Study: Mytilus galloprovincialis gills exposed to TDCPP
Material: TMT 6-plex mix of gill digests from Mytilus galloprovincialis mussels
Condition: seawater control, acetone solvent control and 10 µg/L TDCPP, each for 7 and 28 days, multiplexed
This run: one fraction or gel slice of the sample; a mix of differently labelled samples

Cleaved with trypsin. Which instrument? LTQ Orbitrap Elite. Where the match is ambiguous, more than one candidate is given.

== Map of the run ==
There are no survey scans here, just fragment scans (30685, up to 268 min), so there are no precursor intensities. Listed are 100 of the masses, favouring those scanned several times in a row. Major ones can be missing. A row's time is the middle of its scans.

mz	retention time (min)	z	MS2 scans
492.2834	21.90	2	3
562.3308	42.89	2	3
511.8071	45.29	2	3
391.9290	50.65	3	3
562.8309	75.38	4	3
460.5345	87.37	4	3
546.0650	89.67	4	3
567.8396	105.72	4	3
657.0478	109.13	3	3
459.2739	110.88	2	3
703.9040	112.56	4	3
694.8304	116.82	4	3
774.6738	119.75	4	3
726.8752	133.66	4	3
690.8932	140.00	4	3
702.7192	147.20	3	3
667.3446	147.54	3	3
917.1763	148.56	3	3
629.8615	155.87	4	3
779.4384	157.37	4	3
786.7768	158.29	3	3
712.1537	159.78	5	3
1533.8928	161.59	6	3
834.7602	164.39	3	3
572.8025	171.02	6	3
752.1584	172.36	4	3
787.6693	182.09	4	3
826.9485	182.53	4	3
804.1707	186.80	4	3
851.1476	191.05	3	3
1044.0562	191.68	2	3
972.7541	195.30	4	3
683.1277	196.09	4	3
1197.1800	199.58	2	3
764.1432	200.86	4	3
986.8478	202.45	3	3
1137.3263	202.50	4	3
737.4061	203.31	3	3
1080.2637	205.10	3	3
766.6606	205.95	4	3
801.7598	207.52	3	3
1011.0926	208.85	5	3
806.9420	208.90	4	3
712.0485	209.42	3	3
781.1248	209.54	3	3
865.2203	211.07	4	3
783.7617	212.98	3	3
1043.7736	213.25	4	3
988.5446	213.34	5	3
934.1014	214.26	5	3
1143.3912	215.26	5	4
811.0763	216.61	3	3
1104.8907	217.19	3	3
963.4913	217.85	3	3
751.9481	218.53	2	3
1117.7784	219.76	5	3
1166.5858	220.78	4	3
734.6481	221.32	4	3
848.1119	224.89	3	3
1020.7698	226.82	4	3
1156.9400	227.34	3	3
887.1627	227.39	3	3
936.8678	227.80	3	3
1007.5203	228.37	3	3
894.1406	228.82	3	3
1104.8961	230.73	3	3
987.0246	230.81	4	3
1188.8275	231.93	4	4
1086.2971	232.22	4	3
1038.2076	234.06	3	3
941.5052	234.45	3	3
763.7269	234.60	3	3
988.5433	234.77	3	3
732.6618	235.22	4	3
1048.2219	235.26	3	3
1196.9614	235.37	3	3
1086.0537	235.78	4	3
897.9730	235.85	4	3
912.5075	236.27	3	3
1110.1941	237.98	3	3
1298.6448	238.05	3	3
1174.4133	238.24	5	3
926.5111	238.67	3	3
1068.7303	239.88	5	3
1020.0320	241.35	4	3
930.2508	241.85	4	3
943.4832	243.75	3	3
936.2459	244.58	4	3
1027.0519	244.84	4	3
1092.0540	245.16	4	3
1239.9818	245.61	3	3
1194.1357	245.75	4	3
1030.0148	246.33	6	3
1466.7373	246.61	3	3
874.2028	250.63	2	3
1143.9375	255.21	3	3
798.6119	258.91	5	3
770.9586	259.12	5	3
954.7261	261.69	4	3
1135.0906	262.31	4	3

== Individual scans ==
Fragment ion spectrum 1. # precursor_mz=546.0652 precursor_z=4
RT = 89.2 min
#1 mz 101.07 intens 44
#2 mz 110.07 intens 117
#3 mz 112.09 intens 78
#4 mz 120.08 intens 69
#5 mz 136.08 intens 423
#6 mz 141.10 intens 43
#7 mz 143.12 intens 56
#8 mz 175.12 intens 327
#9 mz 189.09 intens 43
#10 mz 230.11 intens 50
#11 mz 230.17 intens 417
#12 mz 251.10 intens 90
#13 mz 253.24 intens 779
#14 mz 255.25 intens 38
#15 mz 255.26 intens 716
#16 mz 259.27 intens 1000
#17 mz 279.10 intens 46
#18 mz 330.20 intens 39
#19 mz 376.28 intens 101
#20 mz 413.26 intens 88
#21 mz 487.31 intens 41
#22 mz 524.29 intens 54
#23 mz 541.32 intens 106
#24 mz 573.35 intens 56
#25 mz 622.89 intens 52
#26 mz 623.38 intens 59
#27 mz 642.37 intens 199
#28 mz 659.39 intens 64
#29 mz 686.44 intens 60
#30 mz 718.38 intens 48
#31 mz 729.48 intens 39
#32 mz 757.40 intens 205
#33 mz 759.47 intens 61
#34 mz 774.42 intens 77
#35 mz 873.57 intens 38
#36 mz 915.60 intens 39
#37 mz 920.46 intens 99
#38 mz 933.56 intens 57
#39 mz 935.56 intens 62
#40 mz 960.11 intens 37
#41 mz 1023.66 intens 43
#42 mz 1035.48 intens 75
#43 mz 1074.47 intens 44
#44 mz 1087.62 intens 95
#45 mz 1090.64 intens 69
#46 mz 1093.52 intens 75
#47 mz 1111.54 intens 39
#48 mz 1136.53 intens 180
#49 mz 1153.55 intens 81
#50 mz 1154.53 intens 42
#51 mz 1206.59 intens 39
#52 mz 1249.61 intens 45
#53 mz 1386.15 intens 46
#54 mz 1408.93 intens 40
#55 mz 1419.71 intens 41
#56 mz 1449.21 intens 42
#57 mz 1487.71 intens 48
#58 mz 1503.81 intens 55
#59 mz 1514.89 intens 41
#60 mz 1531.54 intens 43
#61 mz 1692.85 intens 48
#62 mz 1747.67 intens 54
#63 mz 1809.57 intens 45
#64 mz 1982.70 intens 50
Best hit: (tmt)-SK(tmt)AGLLTDYDTQVRR (90%)
Peaks accounted for: 101.07 -> immonium Q, 112.09 -> immonium R-NH3, 136.08 -> immonium Y, 175.12 -> y1, 230.17 -> cleaved tag, 330.20 -> y5 2+, 413.26 -> y3-NH3, 541.32 -> y4-NH3, 622.89 -> b8 2+, 642.37 -> y5-NH3, 659.39 -> y5, 757.40 -> y6-NH3, 774.42 -> y6, 915.60 -> b5, 920.46 -> y7-NH3, 1035.48 -> y8-NH3, 1136.53 -> y9-NH3, 1153.55 -> y9, 1249.61 -> y10-NH3, 1419.71 -> y12-NH3

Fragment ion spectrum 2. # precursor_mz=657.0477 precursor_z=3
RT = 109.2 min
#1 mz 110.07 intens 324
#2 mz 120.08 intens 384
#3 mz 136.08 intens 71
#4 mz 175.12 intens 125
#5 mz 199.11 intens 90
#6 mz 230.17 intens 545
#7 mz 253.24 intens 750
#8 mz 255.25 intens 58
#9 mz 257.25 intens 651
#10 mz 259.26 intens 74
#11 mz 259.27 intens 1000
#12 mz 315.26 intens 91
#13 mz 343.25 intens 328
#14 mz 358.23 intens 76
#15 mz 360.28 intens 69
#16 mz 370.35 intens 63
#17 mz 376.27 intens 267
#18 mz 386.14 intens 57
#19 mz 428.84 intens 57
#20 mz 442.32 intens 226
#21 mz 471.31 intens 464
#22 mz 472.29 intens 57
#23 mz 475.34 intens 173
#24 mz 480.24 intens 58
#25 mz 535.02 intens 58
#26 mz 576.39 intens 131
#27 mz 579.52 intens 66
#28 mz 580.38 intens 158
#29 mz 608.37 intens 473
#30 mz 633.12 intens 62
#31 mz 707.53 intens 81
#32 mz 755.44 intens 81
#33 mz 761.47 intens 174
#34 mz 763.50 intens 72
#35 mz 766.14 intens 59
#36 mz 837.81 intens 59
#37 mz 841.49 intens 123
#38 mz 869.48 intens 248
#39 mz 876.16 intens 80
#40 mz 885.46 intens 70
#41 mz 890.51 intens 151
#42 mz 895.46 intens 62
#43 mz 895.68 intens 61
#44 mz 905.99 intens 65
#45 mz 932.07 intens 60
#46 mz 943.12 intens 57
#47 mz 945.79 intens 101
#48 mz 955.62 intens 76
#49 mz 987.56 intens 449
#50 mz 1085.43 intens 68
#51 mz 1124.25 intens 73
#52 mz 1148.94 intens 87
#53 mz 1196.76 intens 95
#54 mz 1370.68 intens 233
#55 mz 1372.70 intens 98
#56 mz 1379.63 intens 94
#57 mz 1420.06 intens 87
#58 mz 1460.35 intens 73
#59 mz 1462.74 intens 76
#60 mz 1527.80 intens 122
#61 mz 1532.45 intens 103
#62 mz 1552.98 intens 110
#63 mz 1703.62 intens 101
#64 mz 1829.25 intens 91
Best hit: (tmt)-LQHFNIPEGQTVK(tmt) (99%)
Peaks accounted for: 110.07 -> immonium H, 120.08 -> immonium F, 230.17 -> cleaved tag, 315.26 -> a1, 343.25 -> b1, 376.27 -> y1, 471.31 -> b2, 475.34 -> y2, 576.39 -> y3, 580.38 -> a3, 608.37 -> b3, 755.44 -> b4, 761.47 -> y5, 841.49 -> a5, 869.48 -> b5, 890.51 -> y6, 987.56 -> y7

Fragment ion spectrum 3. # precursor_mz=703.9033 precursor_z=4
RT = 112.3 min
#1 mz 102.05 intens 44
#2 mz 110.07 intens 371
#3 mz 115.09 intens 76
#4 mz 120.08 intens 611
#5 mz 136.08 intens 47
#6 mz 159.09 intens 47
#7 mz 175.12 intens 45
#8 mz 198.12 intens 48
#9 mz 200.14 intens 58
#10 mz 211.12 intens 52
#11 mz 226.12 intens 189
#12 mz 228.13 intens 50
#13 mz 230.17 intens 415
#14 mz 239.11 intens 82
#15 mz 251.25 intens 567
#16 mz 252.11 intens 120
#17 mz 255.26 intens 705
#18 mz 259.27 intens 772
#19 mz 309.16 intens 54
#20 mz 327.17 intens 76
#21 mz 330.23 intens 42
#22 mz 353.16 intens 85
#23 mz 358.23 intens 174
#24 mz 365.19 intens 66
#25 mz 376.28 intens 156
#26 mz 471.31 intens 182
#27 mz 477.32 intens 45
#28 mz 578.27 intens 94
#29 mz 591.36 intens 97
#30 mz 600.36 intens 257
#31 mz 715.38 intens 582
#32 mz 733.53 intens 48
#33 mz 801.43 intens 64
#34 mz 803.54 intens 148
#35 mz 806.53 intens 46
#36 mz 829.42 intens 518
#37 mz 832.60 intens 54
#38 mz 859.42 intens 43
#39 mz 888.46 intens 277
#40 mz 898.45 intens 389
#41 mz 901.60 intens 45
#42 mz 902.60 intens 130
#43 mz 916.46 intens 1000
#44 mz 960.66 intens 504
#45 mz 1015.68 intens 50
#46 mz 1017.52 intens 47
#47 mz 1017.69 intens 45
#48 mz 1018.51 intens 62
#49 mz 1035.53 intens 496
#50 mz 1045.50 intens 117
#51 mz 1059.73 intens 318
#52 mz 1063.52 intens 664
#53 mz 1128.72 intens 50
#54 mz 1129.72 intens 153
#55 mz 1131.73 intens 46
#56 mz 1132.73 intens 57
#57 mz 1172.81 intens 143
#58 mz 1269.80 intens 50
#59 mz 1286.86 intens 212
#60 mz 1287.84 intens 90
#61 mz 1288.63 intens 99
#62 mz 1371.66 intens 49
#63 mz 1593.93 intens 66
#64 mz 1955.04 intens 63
Best hit: (tmt)-QLEDNSFPQTHNIVGAVK(tmt)K(tmt) (99%)
Peaks accounted for: 102.05 -> immonium E, 110.07 -> immonium H, 120.08 -> immonium F, 198.12 -> int. PQ-CO, 200.14 -> int. NI-CO, 211.12 -> int. TH-CO, 226.12 -> int. PQ, 228.13 -> int. NI, 230.17 -> cleaved tag, 239.11 -> int. TH, 252.11 -> int. HN, 309.16 -> int. PQT-H2O, 327.17 -> int. PQT, 330.23 -> a1, 353.16 -> int. THN, 358.23 -> b1, 365.19 -> int. HNI, 376.28 -> y1, 471.31 -> b2, 578.27 -> int. PQTHN, 600.36 -> b3, 715.38 -> b4, 733.53 -> y2, 801.43 -> a5, 829.42 -> b5, 832.60 -> y3, 888.46 -> a6, 898.45 -> b6-H2O, 916.46 -> b6, 960.66 -> y5, 1035.53 -> a7, 1045.50 -> b7-H2O, 1059.73 -> y6, 1063.52 -> b7, 1172.81 -> y7, 1286.86 -> y8, 1288.63 -> b9, 1371.66 -> b10-H2O

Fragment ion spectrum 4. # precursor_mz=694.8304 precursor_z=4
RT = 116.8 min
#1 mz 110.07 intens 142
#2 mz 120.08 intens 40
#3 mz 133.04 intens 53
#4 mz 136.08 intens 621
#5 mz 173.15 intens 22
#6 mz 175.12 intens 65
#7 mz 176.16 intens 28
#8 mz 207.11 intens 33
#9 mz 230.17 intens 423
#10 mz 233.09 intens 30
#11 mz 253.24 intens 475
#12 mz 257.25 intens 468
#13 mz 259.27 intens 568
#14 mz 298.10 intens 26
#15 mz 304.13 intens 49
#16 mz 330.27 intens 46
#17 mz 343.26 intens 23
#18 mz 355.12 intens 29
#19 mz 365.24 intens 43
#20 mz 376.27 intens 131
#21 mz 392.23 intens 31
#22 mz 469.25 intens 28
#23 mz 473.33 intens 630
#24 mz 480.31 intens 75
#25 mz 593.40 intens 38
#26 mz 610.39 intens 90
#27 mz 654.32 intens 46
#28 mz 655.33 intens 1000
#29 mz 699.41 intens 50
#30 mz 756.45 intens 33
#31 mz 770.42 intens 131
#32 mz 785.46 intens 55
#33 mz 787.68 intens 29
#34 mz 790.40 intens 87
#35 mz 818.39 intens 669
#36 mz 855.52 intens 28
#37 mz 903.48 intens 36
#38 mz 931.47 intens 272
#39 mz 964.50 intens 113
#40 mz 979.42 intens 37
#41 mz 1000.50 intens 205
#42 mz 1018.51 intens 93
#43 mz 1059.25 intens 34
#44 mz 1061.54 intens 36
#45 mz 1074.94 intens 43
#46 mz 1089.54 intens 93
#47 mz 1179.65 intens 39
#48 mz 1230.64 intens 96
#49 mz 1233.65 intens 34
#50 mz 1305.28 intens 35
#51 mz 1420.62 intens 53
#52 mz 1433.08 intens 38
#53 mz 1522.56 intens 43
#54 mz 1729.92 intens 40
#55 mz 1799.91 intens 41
Best hit: (tmt)-YFDYLSAYSAC(cam)NQGHC(cam)HPK(tmt) (99%)
Peaks accounted for: 110.07 -> immonium H, 120.08 -> immonium F, 133.04 -> immonium C(cam), 136.08 -> immonium Y, 230.17 -> cleaved tag, 298.10 -> int. HC(cam), 355.12 -> int. GHC(cam), 365.24 -> a1, 376.27 -> y1, 473.33 -> y2, 610.39 -> y3, 655.33 -> b3, 770.42 -> y4, 790.40 -> a4, 818.39 -> b4, 903.48 -> a5, 931.47 -> b5, 964.50 -> y6, 1000.50 -> b6-H2O, 1018.51 -> b6, 1089.54 -> b7

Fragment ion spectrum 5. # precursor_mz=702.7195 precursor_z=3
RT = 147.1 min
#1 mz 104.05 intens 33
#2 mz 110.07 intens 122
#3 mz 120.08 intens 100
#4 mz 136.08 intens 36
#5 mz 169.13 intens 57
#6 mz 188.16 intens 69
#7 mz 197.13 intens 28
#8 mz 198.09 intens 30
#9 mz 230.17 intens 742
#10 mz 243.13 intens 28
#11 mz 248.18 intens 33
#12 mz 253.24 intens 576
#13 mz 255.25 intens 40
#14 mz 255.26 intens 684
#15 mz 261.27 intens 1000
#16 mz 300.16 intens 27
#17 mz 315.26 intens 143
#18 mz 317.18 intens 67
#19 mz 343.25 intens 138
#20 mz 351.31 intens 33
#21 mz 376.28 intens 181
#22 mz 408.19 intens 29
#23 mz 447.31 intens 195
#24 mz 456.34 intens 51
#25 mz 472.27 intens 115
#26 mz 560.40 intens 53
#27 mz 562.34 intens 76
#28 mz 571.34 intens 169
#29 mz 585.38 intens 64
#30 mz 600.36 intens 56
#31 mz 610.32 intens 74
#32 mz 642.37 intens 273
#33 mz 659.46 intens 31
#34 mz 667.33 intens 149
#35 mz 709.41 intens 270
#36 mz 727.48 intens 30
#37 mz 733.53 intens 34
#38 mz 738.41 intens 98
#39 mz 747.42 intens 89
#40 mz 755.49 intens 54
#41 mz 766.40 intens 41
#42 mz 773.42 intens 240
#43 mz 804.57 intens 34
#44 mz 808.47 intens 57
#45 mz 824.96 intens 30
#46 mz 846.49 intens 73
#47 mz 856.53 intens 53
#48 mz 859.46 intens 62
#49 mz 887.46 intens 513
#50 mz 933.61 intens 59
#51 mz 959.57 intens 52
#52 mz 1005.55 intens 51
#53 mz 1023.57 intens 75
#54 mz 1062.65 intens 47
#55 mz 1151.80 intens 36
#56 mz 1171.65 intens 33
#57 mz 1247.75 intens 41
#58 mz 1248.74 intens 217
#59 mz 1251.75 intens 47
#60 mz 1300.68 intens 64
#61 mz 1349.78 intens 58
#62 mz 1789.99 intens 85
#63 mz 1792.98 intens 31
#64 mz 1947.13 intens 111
Best hit: (tmt)-NQVAMNPVNTVFDAK(tmt) (99%)
Peaks accounted for: 104.05 -> immonium M, 120.08 -> immonium F, 230.17 -> cleaved tag, 376.28 -> y1, 447.31 -> y2, 472.27 -> b2, 562.34 -> y3, 571.34 -> b3, 642.37 -> b4, 709.41 -> y4, 773.42 -> b5, 808.47 -> y5, 859.46 -> a6, 887.46 -> b6, 1005.55 -> y7-H2O, 1023.57 -> y7

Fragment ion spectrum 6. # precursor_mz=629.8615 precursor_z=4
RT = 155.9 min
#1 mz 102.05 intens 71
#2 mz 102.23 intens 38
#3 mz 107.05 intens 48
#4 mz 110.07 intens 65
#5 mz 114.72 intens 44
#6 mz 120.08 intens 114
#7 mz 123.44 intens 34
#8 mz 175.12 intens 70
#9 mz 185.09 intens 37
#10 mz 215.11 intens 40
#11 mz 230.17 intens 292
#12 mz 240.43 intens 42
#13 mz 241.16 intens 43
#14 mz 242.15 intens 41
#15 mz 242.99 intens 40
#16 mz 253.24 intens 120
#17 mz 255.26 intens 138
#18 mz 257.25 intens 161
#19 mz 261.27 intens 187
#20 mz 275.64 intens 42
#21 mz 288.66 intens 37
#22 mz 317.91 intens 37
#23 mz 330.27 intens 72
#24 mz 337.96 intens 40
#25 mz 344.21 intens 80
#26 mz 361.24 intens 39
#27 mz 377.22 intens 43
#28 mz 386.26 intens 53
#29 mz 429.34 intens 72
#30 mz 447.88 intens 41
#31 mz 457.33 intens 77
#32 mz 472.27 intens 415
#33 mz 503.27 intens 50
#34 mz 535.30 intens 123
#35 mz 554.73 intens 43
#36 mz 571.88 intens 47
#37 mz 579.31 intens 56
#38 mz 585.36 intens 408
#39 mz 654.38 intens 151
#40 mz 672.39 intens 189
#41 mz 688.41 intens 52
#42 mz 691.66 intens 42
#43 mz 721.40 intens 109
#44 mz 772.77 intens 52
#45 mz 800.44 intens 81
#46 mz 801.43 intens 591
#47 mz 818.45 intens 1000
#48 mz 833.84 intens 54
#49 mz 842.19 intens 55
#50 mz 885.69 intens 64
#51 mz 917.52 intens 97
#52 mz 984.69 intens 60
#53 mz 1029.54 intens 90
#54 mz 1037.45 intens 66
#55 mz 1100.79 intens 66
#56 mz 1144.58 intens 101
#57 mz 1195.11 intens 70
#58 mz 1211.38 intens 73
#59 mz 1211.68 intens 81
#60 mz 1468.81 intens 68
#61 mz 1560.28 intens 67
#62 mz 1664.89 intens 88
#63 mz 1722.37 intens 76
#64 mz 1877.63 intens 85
Best hit: (tmt)-NQLSELDNVK(tmt)VPSVFAAAR (99%)
Peaks accounted for: 102.05 -> immonium E, 120.08 -> immonium F, 175.12 -> y1, 185.09 -> int. PS, 230.17 -> cleaved tag, 242.15 -> int. QL, 344.21 -> b1, 429.34 -> int. VK(tmt)-CO, 457.33 -> int. VK(tmt), 472.27 -> b2, 535.30 -> y5, 585.36 -> b3, 654.38 -> b4-H2O, 672.39 -> b4, 721.40 -> y7, 800.44 -> y8-H2O, 801.43 -> b5, 818.45 -> y8, 917.52 -> y9, 1029.54 -> b7

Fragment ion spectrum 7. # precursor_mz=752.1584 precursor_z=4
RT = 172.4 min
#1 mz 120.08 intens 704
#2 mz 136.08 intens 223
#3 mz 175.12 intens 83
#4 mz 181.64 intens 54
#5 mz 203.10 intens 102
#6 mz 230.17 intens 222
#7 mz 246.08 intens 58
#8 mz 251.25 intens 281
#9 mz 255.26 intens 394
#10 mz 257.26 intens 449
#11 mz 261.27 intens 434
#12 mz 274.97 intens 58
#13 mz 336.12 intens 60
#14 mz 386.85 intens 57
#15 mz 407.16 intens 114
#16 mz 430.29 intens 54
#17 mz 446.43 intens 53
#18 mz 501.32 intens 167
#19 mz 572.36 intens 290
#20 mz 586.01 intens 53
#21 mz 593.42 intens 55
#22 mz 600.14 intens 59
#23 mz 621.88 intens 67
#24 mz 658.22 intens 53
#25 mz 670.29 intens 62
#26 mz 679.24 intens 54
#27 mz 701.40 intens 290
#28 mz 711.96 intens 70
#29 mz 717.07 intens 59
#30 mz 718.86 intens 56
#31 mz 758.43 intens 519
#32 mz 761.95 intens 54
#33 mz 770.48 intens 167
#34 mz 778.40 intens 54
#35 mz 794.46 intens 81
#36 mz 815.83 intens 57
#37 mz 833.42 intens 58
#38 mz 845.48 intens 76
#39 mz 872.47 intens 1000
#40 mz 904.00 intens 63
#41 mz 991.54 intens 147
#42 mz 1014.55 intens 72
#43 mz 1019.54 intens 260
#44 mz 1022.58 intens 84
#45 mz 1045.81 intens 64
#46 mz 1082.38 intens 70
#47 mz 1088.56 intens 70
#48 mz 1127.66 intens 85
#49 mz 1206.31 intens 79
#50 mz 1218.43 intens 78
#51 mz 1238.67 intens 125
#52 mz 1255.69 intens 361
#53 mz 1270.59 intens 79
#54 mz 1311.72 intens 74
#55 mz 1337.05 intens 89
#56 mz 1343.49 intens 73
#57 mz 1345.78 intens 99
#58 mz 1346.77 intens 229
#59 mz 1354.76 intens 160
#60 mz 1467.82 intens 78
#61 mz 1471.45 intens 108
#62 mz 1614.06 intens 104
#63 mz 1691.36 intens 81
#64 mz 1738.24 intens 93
Best hit: (tmt)-LSAAEGNFLGDYALVENLEHTK(tmt)R (99%)
Peaks accounted for: 120.08 -> immonium F, 136.08 -> immonium Y, 175.12 -> y1, 230.17 -> cleaved tag, 336.12 -> int. GDY, 407.16 -> int. GDYA, 430.29 -> b2, 501.32 -> b3, 572.36 -> b4, 701.40 -> b5, 758.43 -> b6, 770.48 -> y4, 872.47 -> b7, 991.54 -> a8, 1019.54 -> b8, 1238.67 -> y8-NH3, 1255.69 -> y8, 1354.76 -> y9, 1467.82 -> y10

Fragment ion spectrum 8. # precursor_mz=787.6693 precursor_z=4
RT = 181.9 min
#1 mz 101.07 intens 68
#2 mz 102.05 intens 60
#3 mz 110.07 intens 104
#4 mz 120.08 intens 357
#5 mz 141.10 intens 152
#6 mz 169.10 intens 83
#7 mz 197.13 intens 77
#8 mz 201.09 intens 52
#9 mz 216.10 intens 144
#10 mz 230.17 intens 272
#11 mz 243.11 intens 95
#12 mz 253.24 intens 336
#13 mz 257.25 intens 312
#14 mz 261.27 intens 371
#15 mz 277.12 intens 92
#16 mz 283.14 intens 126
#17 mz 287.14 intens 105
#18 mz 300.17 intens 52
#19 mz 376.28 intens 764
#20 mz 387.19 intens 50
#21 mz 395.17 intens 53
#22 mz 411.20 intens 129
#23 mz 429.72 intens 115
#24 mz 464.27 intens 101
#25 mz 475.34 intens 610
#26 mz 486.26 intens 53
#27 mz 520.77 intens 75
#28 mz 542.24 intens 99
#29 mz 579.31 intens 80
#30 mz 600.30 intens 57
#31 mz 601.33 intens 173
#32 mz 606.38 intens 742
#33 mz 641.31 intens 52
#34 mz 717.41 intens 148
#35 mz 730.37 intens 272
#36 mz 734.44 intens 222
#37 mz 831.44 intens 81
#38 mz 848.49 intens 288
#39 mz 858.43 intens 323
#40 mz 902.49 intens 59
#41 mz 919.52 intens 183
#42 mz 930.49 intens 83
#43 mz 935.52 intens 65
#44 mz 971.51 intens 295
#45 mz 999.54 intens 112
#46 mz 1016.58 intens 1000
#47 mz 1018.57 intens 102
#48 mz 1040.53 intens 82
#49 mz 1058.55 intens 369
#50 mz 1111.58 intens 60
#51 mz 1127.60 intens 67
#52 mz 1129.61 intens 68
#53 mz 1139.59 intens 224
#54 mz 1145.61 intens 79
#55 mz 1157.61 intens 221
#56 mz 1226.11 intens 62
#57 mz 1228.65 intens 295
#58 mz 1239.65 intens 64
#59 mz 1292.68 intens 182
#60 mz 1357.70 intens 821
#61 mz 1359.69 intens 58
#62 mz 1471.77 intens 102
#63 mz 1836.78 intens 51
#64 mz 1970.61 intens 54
Best hit: (tmt)-AYHEQLSVAEITNAVFEPANQMVK(tmt) (99%)
Peaks accounted for: 101.07 -> immonium Q, 102.05 -> immonium E, 110.07 -> immonium H, 120.08 -> immonium F, 141.10 -> int. PA-CO, 169.10 -> int. PA, 201.09 -> int. AE, 216.10 -> int. TN, 230.17 -> cleaved tag, 243.11 -> int. NQ, 277.12 -> int. FE, 283.14 -> int. PAN, 287.14 -> int. TNA, 376.28 -> y1, 387.19 -> int. SVAE, 395.17 -> int. HEQ, 411.20 -> int. PANQ, 429.72 -> b5 2+, 464.27 -> b2, 475.34 -> y2, 486.26 -> b6 2+, 520.77 -> b7-H2O 2+, 542.24 -> int. PANQM, 579.31 -> b8 2+, 601.33 -> b3, 606.38 -> y3, 641.31 -> int. PANQMV, 717.41 -> y4-NH3, 730.37 -> b4, 734.44 -> y4, 848.49 -> y5, 858.43 -> b5, 902.49 -> y6-NH3, 919.52 -> y6, 971.51 -> b6, 999.54 -> y7-NH3, 1016.58 -> y7, 1040.53 -> b7-H2O, 1058.55 -> b7, 1127.60 -> y8-H2O, 1145.61 -> y8, 1157.61 -> b8, 1228.65 -> b9, 1292.68 -> y9, 1357.70 -> b10

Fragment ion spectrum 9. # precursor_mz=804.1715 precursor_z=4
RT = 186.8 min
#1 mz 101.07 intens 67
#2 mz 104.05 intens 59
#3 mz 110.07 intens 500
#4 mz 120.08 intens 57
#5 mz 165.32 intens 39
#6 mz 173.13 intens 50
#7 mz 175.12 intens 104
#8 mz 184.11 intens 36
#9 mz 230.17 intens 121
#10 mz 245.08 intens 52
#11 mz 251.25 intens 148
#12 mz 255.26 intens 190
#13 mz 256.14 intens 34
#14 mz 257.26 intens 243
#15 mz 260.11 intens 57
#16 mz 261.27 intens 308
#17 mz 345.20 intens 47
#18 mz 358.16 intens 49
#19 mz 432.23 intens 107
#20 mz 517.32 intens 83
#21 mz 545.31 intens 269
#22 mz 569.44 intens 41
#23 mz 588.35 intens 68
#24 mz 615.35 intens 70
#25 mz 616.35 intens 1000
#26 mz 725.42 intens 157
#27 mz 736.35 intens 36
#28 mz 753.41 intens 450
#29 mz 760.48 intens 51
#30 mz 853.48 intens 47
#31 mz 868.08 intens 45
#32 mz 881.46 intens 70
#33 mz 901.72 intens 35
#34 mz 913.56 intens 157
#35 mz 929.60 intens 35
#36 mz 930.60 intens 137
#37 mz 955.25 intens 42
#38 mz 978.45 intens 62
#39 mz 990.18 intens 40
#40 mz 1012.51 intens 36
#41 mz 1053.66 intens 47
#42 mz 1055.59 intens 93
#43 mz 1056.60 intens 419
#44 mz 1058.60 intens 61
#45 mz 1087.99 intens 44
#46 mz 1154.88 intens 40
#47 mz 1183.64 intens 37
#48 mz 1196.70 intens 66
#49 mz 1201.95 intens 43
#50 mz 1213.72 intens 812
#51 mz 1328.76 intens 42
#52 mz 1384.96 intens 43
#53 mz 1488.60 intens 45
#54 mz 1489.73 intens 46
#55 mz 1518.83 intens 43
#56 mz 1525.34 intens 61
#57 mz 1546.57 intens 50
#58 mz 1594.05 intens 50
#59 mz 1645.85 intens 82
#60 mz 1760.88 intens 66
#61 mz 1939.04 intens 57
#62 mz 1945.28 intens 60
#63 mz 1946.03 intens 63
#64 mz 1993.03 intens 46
Best hit: (tmt)-DSIAHQMQSILDESTDPWGIK(tmt)VER (99%)
Peaks accounted for: 101.07 -> immonium Q, 104.05 -> immonium M, 110.07 -> immonium H, 175.12 -> y1, 230.17 -> cleaved tag, 245.08 -> int. DE, 260.11 -> int. QM, 345.20 -> b1, 358.16 -> int. LDE, 432.23 -> b2, 517.32 -> a3, 545.31 -> b3, 588.35 -> a4, 616.35 -> b4, 725.42 -> a5, 753.41 -> b5, 760.48 -> y4, 881.46 -> b6, 913.56 -> y6-NH3, 930.60 -> y6, 1012.51 -> b7, 1196.70 -> y8-NH3, 1213.72 -> y8, 1328.76 -> y9, 1645.85 -> y12, 1760.88 -> y13

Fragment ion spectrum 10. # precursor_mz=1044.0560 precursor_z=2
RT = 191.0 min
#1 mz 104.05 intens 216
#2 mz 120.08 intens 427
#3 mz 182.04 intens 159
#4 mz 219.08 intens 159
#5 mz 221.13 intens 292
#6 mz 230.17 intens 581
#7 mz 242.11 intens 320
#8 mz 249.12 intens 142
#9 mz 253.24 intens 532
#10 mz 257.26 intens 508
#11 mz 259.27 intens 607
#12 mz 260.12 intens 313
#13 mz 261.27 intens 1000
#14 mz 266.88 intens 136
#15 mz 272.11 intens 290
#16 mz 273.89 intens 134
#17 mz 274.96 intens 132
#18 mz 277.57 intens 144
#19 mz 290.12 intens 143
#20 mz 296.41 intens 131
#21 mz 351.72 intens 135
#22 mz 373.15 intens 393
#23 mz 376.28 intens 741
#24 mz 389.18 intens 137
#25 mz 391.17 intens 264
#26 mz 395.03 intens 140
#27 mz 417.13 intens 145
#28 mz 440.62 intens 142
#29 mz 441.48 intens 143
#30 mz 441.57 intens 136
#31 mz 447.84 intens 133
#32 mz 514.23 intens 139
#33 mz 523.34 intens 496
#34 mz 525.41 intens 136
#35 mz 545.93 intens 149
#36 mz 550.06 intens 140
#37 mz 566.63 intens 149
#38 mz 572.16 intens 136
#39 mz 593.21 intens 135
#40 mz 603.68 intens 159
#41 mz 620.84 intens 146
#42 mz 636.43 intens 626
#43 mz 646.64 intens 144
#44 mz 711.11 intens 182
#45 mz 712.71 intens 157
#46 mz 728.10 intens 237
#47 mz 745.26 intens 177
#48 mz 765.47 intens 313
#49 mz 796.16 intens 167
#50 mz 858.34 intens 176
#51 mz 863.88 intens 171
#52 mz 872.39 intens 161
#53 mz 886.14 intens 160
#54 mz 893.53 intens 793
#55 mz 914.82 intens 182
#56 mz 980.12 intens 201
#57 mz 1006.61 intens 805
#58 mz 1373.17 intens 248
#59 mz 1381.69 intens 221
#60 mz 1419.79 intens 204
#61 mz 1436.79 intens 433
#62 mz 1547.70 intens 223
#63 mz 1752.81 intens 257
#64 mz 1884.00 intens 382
Best hit: MSATFIGNSTAIQELFK(tmt) (50%) or MSATFIGNSTAIQEIFK(tmt) (50%)
Fragments explained for the first candidate: 104.05 -> immonium M, 120.08 -> immonium F, 219.08 -> b2, 230.17 -> cleaved tag, 242.11 -> int. SAT-H2O, 260.12 -> int. SAT, 272.11 -> b3-H2O, 290.12 -> b3, 373.15 -> b4-H2O, 376.28 -> y1, 391.17 -> b4, 523.34 -> y2, 636.43 -> y3, 765.47 -> y4, 893.53 -> y5, 1006.61 -> y6, 1436.79 -> y11

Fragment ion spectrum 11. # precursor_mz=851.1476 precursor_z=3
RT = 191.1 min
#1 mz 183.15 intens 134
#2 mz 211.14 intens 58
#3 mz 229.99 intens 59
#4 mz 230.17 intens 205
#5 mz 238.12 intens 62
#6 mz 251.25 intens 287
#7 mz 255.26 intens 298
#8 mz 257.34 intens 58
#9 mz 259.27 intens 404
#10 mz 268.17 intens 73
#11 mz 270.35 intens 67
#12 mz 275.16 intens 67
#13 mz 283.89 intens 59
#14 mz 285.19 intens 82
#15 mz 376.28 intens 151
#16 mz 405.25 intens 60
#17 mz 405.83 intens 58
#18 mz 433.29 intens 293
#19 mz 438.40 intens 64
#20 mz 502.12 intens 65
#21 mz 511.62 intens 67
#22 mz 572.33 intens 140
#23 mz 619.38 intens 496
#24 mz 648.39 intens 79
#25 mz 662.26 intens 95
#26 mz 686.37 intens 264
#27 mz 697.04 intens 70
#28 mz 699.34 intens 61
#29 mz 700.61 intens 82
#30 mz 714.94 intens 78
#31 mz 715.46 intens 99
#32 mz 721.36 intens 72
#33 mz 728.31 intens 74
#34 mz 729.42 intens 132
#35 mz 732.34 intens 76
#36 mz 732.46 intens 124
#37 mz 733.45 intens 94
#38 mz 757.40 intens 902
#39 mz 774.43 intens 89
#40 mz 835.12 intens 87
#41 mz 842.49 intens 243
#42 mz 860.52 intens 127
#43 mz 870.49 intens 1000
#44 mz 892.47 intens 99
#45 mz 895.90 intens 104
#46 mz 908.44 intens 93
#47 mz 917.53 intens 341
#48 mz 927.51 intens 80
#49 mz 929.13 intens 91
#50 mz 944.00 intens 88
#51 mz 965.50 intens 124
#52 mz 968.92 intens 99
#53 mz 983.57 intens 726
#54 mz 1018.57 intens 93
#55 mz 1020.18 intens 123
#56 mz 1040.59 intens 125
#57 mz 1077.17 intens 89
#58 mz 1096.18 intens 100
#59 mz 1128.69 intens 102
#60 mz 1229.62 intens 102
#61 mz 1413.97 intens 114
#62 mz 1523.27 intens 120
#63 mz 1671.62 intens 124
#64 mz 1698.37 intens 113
Best hit: (tmt)-VQDNAIIGPTEGPLGQIWGK(tmt) (99%)
Peaks accounted for: 183.15 -> int. PL-CO, 211.14 -> int. PL, 230.17 -> cleaved tag, 268.17 -> int. IGP, 376.28 -> y1, 433.29 -> y2, 572.33 -> b3, 619.38 -> y3, 686.37 -> b4, 732.46 -> y4, 757.40 -> b5, 842.49 -> a6, 860.52 -> y5, 870.49 -> b6, 917.53 -> y6, 983.57 -> b7, 1040.59 -> b8

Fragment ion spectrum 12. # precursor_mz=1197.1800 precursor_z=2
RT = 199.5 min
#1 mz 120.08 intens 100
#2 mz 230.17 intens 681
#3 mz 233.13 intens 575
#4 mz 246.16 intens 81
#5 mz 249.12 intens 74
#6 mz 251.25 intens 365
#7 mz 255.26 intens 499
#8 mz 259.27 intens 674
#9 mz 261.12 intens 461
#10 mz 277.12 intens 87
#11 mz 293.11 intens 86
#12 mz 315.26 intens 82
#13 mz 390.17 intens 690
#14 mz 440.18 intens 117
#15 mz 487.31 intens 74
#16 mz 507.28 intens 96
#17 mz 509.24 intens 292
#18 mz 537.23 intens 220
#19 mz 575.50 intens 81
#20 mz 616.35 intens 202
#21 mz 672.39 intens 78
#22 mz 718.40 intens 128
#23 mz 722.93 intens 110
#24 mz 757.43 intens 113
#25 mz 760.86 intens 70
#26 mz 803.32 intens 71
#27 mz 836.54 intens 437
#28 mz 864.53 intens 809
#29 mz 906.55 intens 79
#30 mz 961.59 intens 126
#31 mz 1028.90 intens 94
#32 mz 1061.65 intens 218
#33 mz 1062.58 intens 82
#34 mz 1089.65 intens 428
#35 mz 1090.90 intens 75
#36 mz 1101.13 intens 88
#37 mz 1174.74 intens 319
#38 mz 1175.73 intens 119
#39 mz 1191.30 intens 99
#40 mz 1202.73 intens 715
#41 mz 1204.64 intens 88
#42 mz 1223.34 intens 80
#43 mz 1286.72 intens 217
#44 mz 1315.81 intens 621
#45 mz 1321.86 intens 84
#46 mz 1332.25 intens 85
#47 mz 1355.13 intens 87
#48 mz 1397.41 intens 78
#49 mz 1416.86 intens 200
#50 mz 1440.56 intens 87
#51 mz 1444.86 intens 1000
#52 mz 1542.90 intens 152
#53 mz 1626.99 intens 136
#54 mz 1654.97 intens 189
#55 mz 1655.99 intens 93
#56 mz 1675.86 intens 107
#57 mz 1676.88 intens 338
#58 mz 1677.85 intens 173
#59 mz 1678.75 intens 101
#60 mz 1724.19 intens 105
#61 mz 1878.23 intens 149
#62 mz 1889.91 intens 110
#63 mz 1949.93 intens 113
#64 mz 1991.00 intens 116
Best hit: (tmt)-YNK(tmt)PQILEPIPYEFIA (98%)
Peaks accounted for: 120.08 -> immonium F, 230.17 -> cleaved tag, 390.17 -> int. PYE, 440.18 -> int. YEF, 507.28 -> b2, 537.23 -> int. PYEF, 722.93 -> b8 2+, 836.54 -> a3, 864.53 -> b3, 961.59 -> b4, 1061.65 -> a5, 1089.65 -> b5, 1202.73 -> b6, 1286.72 -> y11-H2O, 1315.81 -> b7, 1416.86 -> a8, 1444.86 -> b8, 1626.99 -> a10, 1654.97 -> b10

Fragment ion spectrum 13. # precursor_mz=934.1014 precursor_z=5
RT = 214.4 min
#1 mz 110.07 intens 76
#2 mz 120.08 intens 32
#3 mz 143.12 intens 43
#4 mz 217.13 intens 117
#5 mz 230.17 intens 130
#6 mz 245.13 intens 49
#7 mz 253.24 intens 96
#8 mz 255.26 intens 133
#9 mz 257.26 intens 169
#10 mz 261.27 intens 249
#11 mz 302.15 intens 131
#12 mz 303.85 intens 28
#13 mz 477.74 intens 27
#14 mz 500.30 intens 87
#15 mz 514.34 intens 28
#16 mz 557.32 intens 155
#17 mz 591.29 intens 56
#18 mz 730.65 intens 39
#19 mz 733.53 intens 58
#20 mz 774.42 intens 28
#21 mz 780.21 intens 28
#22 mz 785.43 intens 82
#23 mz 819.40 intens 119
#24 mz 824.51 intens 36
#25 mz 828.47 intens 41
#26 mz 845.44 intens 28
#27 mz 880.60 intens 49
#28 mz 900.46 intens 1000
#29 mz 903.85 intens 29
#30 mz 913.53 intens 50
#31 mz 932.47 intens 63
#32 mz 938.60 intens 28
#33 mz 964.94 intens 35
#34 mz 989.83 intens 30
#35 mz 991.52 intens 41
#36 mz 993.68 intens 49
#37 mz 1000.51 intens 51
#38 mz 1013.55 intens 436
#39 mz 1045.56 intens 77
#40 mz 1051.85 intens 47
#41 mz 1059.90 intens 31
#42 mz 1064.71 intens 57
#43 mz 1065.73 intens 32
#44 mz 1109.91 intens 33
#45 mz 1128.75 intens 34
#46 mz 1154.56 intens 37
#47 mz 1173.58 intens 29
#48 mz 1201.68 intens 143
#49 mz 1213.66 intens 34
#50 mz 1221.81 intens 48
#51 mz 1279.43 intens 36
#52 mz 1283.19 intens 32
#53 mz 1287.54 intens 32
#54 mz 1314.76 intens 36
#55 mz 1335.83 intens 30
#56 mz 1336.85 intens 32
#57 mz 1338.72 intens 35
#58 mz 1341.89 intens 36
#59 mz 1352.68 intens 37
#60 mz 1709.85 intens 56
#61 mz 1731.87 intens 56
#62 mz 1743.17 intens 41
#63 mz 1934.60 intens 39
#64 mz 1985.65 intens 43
Best hit: (tmt)-AAQGIDDIPFGITSNTDIFK(tmt)EYEMESDGVALFK(tmt)K(tmt) (90%)
Peaks accounted for: 120.08 -> immonium F, 217.13 -> int. PF-CO, 230.17 -> cleaved tag, 245.13 -> int. PF, 302.15 -> int. PFG, 500.30 -> b3, 557.32 -> b4, 733.53 -> y2, 785.43 -> b6, 880.60 -> y3, 900.46 -> b7, 993.68 -> y4, 1013.55 -> b8, 1335.83 -> y8

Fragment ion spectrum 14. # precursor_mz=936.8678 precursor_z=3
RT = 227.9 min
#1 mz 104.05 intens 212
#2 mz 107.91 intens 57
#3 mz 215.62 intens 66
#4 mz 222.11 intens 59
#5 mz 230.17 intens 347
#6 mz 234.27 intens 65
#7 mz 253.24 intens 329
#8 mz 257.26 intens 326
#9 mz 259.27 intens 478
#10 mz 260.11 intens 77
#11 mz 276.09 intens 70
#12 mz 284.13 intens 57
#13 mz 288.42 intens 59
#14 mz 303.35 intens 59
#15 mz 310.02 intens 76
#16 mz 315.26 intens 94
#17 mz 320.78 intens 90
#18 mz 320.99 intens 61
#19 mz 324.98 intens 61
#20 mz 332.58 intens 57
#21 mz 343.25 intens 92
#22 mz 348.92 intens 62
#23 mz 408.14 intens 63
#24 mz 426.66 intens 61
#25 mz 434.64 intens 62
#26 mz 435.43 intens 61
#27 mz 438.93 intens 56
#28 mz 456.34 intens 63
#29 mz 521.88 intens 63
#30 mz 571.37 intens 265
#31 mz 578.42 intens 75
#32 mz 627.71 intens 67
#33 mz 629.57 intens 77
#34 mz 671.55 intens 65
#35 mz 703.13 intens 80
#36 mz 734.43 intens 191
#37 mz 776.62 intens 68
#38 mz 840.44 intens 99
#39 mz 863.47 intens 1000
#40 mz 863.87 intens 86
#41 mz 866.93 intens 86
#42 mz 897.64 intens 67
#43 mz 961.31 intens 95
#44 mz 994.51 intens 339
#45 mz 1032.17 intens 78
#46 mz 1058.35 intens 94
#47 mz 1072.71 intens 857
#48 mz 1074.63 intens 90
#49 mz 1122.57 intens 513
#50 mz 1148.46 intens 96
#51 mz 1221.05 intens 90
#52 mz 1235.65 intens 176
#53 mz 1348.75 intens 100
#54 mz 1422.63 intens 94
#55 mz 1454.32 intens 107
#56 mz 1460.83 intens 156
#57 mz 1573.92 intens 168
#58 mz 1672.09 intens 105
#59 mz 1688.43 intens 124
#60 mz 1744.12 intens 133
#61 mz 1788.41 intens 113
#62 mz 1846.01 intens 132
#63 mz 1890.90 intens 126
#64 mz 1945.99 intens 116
Best hit: (tmt)-LIDYEMQLLDAAMPELK(tmt)K(tmt) (99%)
Peaks accounted for: 104.05 -> immonium M, 230.17 -> cleaved tag, 260.11 -> int. MQ, 315.26 -> a1, 343.25 -> b1, 408.14 -> int. DYE, 456.34 -> b2, 571.37 -> b3, 734.43 -> b4, 863.47 -> b5, 994.51 -> b6, 1072.71 -> y5, 1122.57 -> b7, 1235.65 -> b8, 1348.75 -> b9

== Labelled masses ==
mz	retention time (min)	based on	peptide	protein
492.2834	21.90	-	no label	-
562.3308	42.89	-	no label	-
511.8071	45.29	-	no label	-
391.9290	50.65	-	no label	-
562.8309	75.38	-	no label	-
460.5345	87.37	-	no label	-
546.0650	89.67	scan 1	(tmt)-SK(tmt)AGLLTDYDTQVRR	Mitochondria-eating protein (A0A8B6E8G2)
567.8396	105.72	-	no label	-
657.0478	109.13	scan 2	(tmt)-LQHFNIPEGQTVK(tmt)	Ig-like domain-containing protein (A0A8B6D9M4)
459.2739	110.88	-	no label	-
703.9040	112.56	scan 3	(tmt)-QLEDNSFPQTHNIVGAVK(tmt)K(tmt)	Pyruvate dehydrogenase E1 component subunit beta (A0A8B6FHZ6)
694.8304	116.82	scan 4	(tmt)-YFDYLSAYSAC(cam)NQGHC(cam)HPK(tmt)	Ornithine aminotransferase (A0A8B6GMH2)
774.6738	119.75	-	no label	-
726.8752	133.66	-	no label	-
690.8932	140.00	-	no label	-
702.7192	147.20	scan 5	(tmt)-NQVAMNPVNTVFDAK(tmt)	Heat shock 70kDa protein 1/8 (A0A8B6E734)
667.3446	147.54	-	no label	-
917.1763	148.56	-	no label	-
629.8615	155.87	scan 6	(tmt)-NQLSELDNVK(tmt)VPSVFAAAR	Tektin (A0A8B6GHQ1)
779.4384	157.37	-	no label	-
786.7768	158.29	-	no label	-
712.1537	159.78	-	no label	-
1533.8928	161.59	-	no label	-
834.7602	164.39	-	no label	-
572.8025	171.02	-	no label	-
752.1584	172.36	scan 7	(tmt)-LSAAEGNFLGDYALVENLEHTK(tmt)R	Dynein heavy chain, axonemal (A0A8B6DPS1)
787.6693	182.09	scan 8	(tmt)-AYHEQLSVAEITNAVFEPANQMVK(tmt)	a variant or close relative of Tubulin alpha chain (A0A8B6G8A7)
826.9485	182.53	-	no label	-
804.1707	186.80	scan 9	(tmt)-DSIAHQMQSILDESTDPWGIK(tmt)VER	Band 7 domain-containing protein (A0A8B6CWV3)
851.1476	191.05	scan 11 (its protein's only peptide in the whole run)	(tmt)-VQDNAIIGPTEGPLGQIWGK(tmt)	Cytochrome b561 domain-containing protein (A0A8B6HJA5) (rests on one peptide)
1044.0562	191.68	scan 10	MSATFIGNSTAIQELFK(tmt) (I or L uncertain)	Tubulin beta chain (A0A8B6EYF6)
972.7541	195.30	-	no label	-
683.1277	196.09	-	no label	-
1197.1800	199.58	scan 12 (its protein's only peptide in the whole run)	(tmt)-YNK(tmt)PQILEPIPYEFIA	Large ribosomal subunit protein eL21 (A0A8B6DM16) (rests on one peptide)
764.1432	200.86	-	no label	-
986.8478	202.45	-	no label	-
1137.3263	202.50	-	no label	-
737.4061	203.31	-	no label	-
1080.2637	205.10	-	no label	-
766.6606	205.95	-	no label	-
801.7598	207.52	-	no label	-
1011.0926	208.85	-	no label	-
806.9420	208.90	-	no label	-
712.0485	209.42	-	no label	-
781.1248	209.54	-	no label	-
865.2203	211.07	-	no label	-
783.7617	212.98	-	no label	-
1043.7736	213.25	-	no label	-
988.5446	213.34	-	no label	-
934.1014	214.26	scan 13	(tmt)-AAQGIDDIPFGITSNTDIFK(tmt)EYEMESDGVALFK(tmt)K(tmt)	Protein disulfide-isomerase (A0A8B6EJ02)
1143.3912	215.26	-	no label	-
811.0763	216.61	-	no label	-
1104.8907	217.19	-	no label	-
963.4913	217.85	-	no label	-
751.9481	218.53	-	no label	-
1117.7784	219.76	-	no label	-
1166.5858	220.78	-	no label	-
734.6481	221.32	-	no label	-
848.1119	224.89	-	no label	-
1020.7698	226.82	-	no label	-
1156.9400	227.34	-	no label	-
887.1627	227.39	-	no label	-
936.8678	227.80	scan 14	(tmt)-LIDYEMQLLDAAMPELK(tmt)K(tmt)	Malate dehydrogenase (A0A8B6C2Y2)
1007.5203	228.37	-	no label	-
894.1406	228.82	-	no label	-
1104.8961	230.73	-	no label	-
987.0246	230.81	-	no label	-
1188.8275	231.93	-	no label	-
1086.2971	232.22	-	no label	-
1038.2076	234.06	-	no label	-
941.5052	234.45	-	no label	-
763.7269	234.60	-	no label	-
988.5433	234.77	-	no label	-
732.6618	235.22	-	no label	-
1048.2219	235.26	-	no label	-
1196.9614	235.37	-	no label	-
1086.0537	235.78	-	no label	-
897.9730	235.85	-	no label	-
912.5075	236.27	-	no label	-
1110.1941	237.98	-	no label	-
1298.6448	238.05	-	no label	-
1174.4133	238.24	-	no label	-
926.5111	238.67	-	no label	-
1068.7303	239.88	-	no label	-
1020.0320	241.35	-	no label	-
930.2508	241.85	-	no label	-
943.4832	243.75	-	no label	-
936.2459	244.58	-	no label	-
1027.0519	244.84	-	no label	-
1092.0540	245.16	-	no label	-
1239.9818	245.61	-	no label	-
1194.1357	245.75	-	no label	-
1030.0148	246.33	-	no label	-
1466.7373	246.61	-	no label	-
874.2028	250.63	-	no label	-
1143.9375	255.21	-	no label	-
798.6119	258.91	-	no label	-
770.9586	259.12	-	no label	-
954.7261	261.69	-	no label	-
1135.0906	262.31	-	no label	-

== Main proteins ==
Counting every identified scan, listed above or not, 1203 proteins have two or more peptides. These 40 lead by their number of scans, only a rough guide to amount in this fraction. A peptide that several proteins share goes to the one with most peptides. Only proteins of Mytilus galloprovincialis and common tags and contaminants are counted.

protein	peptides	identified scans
Actin (MGAL_10B092169A, A0A8B6GYR0)	37	86
Tubulin beta chain (MGAL_10B065237, A0A8B6EYF6)	28	71
Tubulin alpha chain (MGAL_10B003789, A0A8B6G8A7)	35	68
Creatine kinase (MGAL_10B039074, A0A8B6G3F1)	21	41
Dynein heavy chain, axonemal (MGAL_10B063050, A0A8B6DPS1)	30	34
Rootletin (MGAL_10B030738, A0A8B6DTX0)	27	34
Major vault protein (MGAL_10B062589, A0A8B6C847)	27	34
Spectrin alpha (MGAL_10B045158, A0A8B6D810)	27	33
Calponin-homology (CH) domain-containing protein (MGAL_10B092334B, A0A8B6CDM1)	27	33
Collagen, type VI, alpha (MGAL_10B022863, A0A8B6H779)	30	32
Isocitrate dehydrogenase [NADP] (I1VYX4)	20	31
Dynein heavy chain, axonemal (MGAL_10B085544, A0A8B6FT09)	29	30
Endoplasmic reticulum chaperone BIP (MGAL_10B043700, A0A8B6DZ82)	18	29
Uncharacterized protein (MGAL_10B067132, A0A8B6CJ24)	21	28
Putative C1q domain containing protein MgC1q6 (MgC1q6, F0V443)	9	28
Protein disulfide-isomerase (MGAL_10B011470, A0A8B6EJ02)	17	27
EF-hand domain-containing protein (MGAL_10B074860, A0A8B6GHU1)	19	25
Heat shock 70kDa protein 1/8 (MGAL_10B072421, A0A8B6E734)	16	25
Glyceraldehyde-3-phosphate dehydrogenase (MGAL_10B004219, A0A8B6DZ81)	16	25
Uncharacterized protein (MGAL_10B077567, A0A8B6HIV7)	16	25
Filamin (MGAL_10B000650, A0A8B6DL76)	19	24
Elongation factor 1-alpha (EF1-alpha, Q6BD10)	18	23
Clathrin heavy chain (MGAL_10B026917, A0A8B6GYC9)	19	22
Heat shock protein 90 (hsp90-2, C0Z203)	18	22
ATP synthase subunit beta (MGAL_10B034457, A0A8B6H7T7)	16	22
ATP synthase subunit alpha (MGAL_10B056553, A0A8B6CRC1)	15	21
Radixin (MGAL_10B004859, A0A8B6D723)	14	21
Histone H2B (H2B, Q6WV89)	9	21
SCO-spondin (MGAL_10B040589, A0A8B6DPQ0)	18	20
Elongation factor 2 (MGAL_10B026869, A0A8B6EYD8)	18	20
Heat shock protein 90kDa beta (MGAL_10B072105, A0A8B6BR27)	14	20
Peroxiredoxin 6, 1-Cys peroxiredoxin (MGAL_10B004040, A0A8B6FA66)	12	19
Nesprin-1 (MGAL_10B088968, A0A8B6F2T3)	16	18
Dynein heavy chain, axonemal (MGAL_10B002920, A0A8B6BVQ6)	16	18
Myosin heavy chain (MGAL_10B062845, A0A8B6EPW8)	16	18
Alpha-1,4 glucan phosphorylase (MGAL_10B047227, A0A8B6CW94)	15	18
IF rod domain-containing protein (MGAL_10B045472, A0A8B6FYZ0)	14	18
Mitochondria-eating protein (MGAL_10B062351, A0A8B6E8G2)	13	18
Tektin (MGAL_10B026084, A0A8B6GHQ1)	12	18
Transglutaminase-like domain-containing protein (MGAL_10B086807, A0A8B6H439)	15	17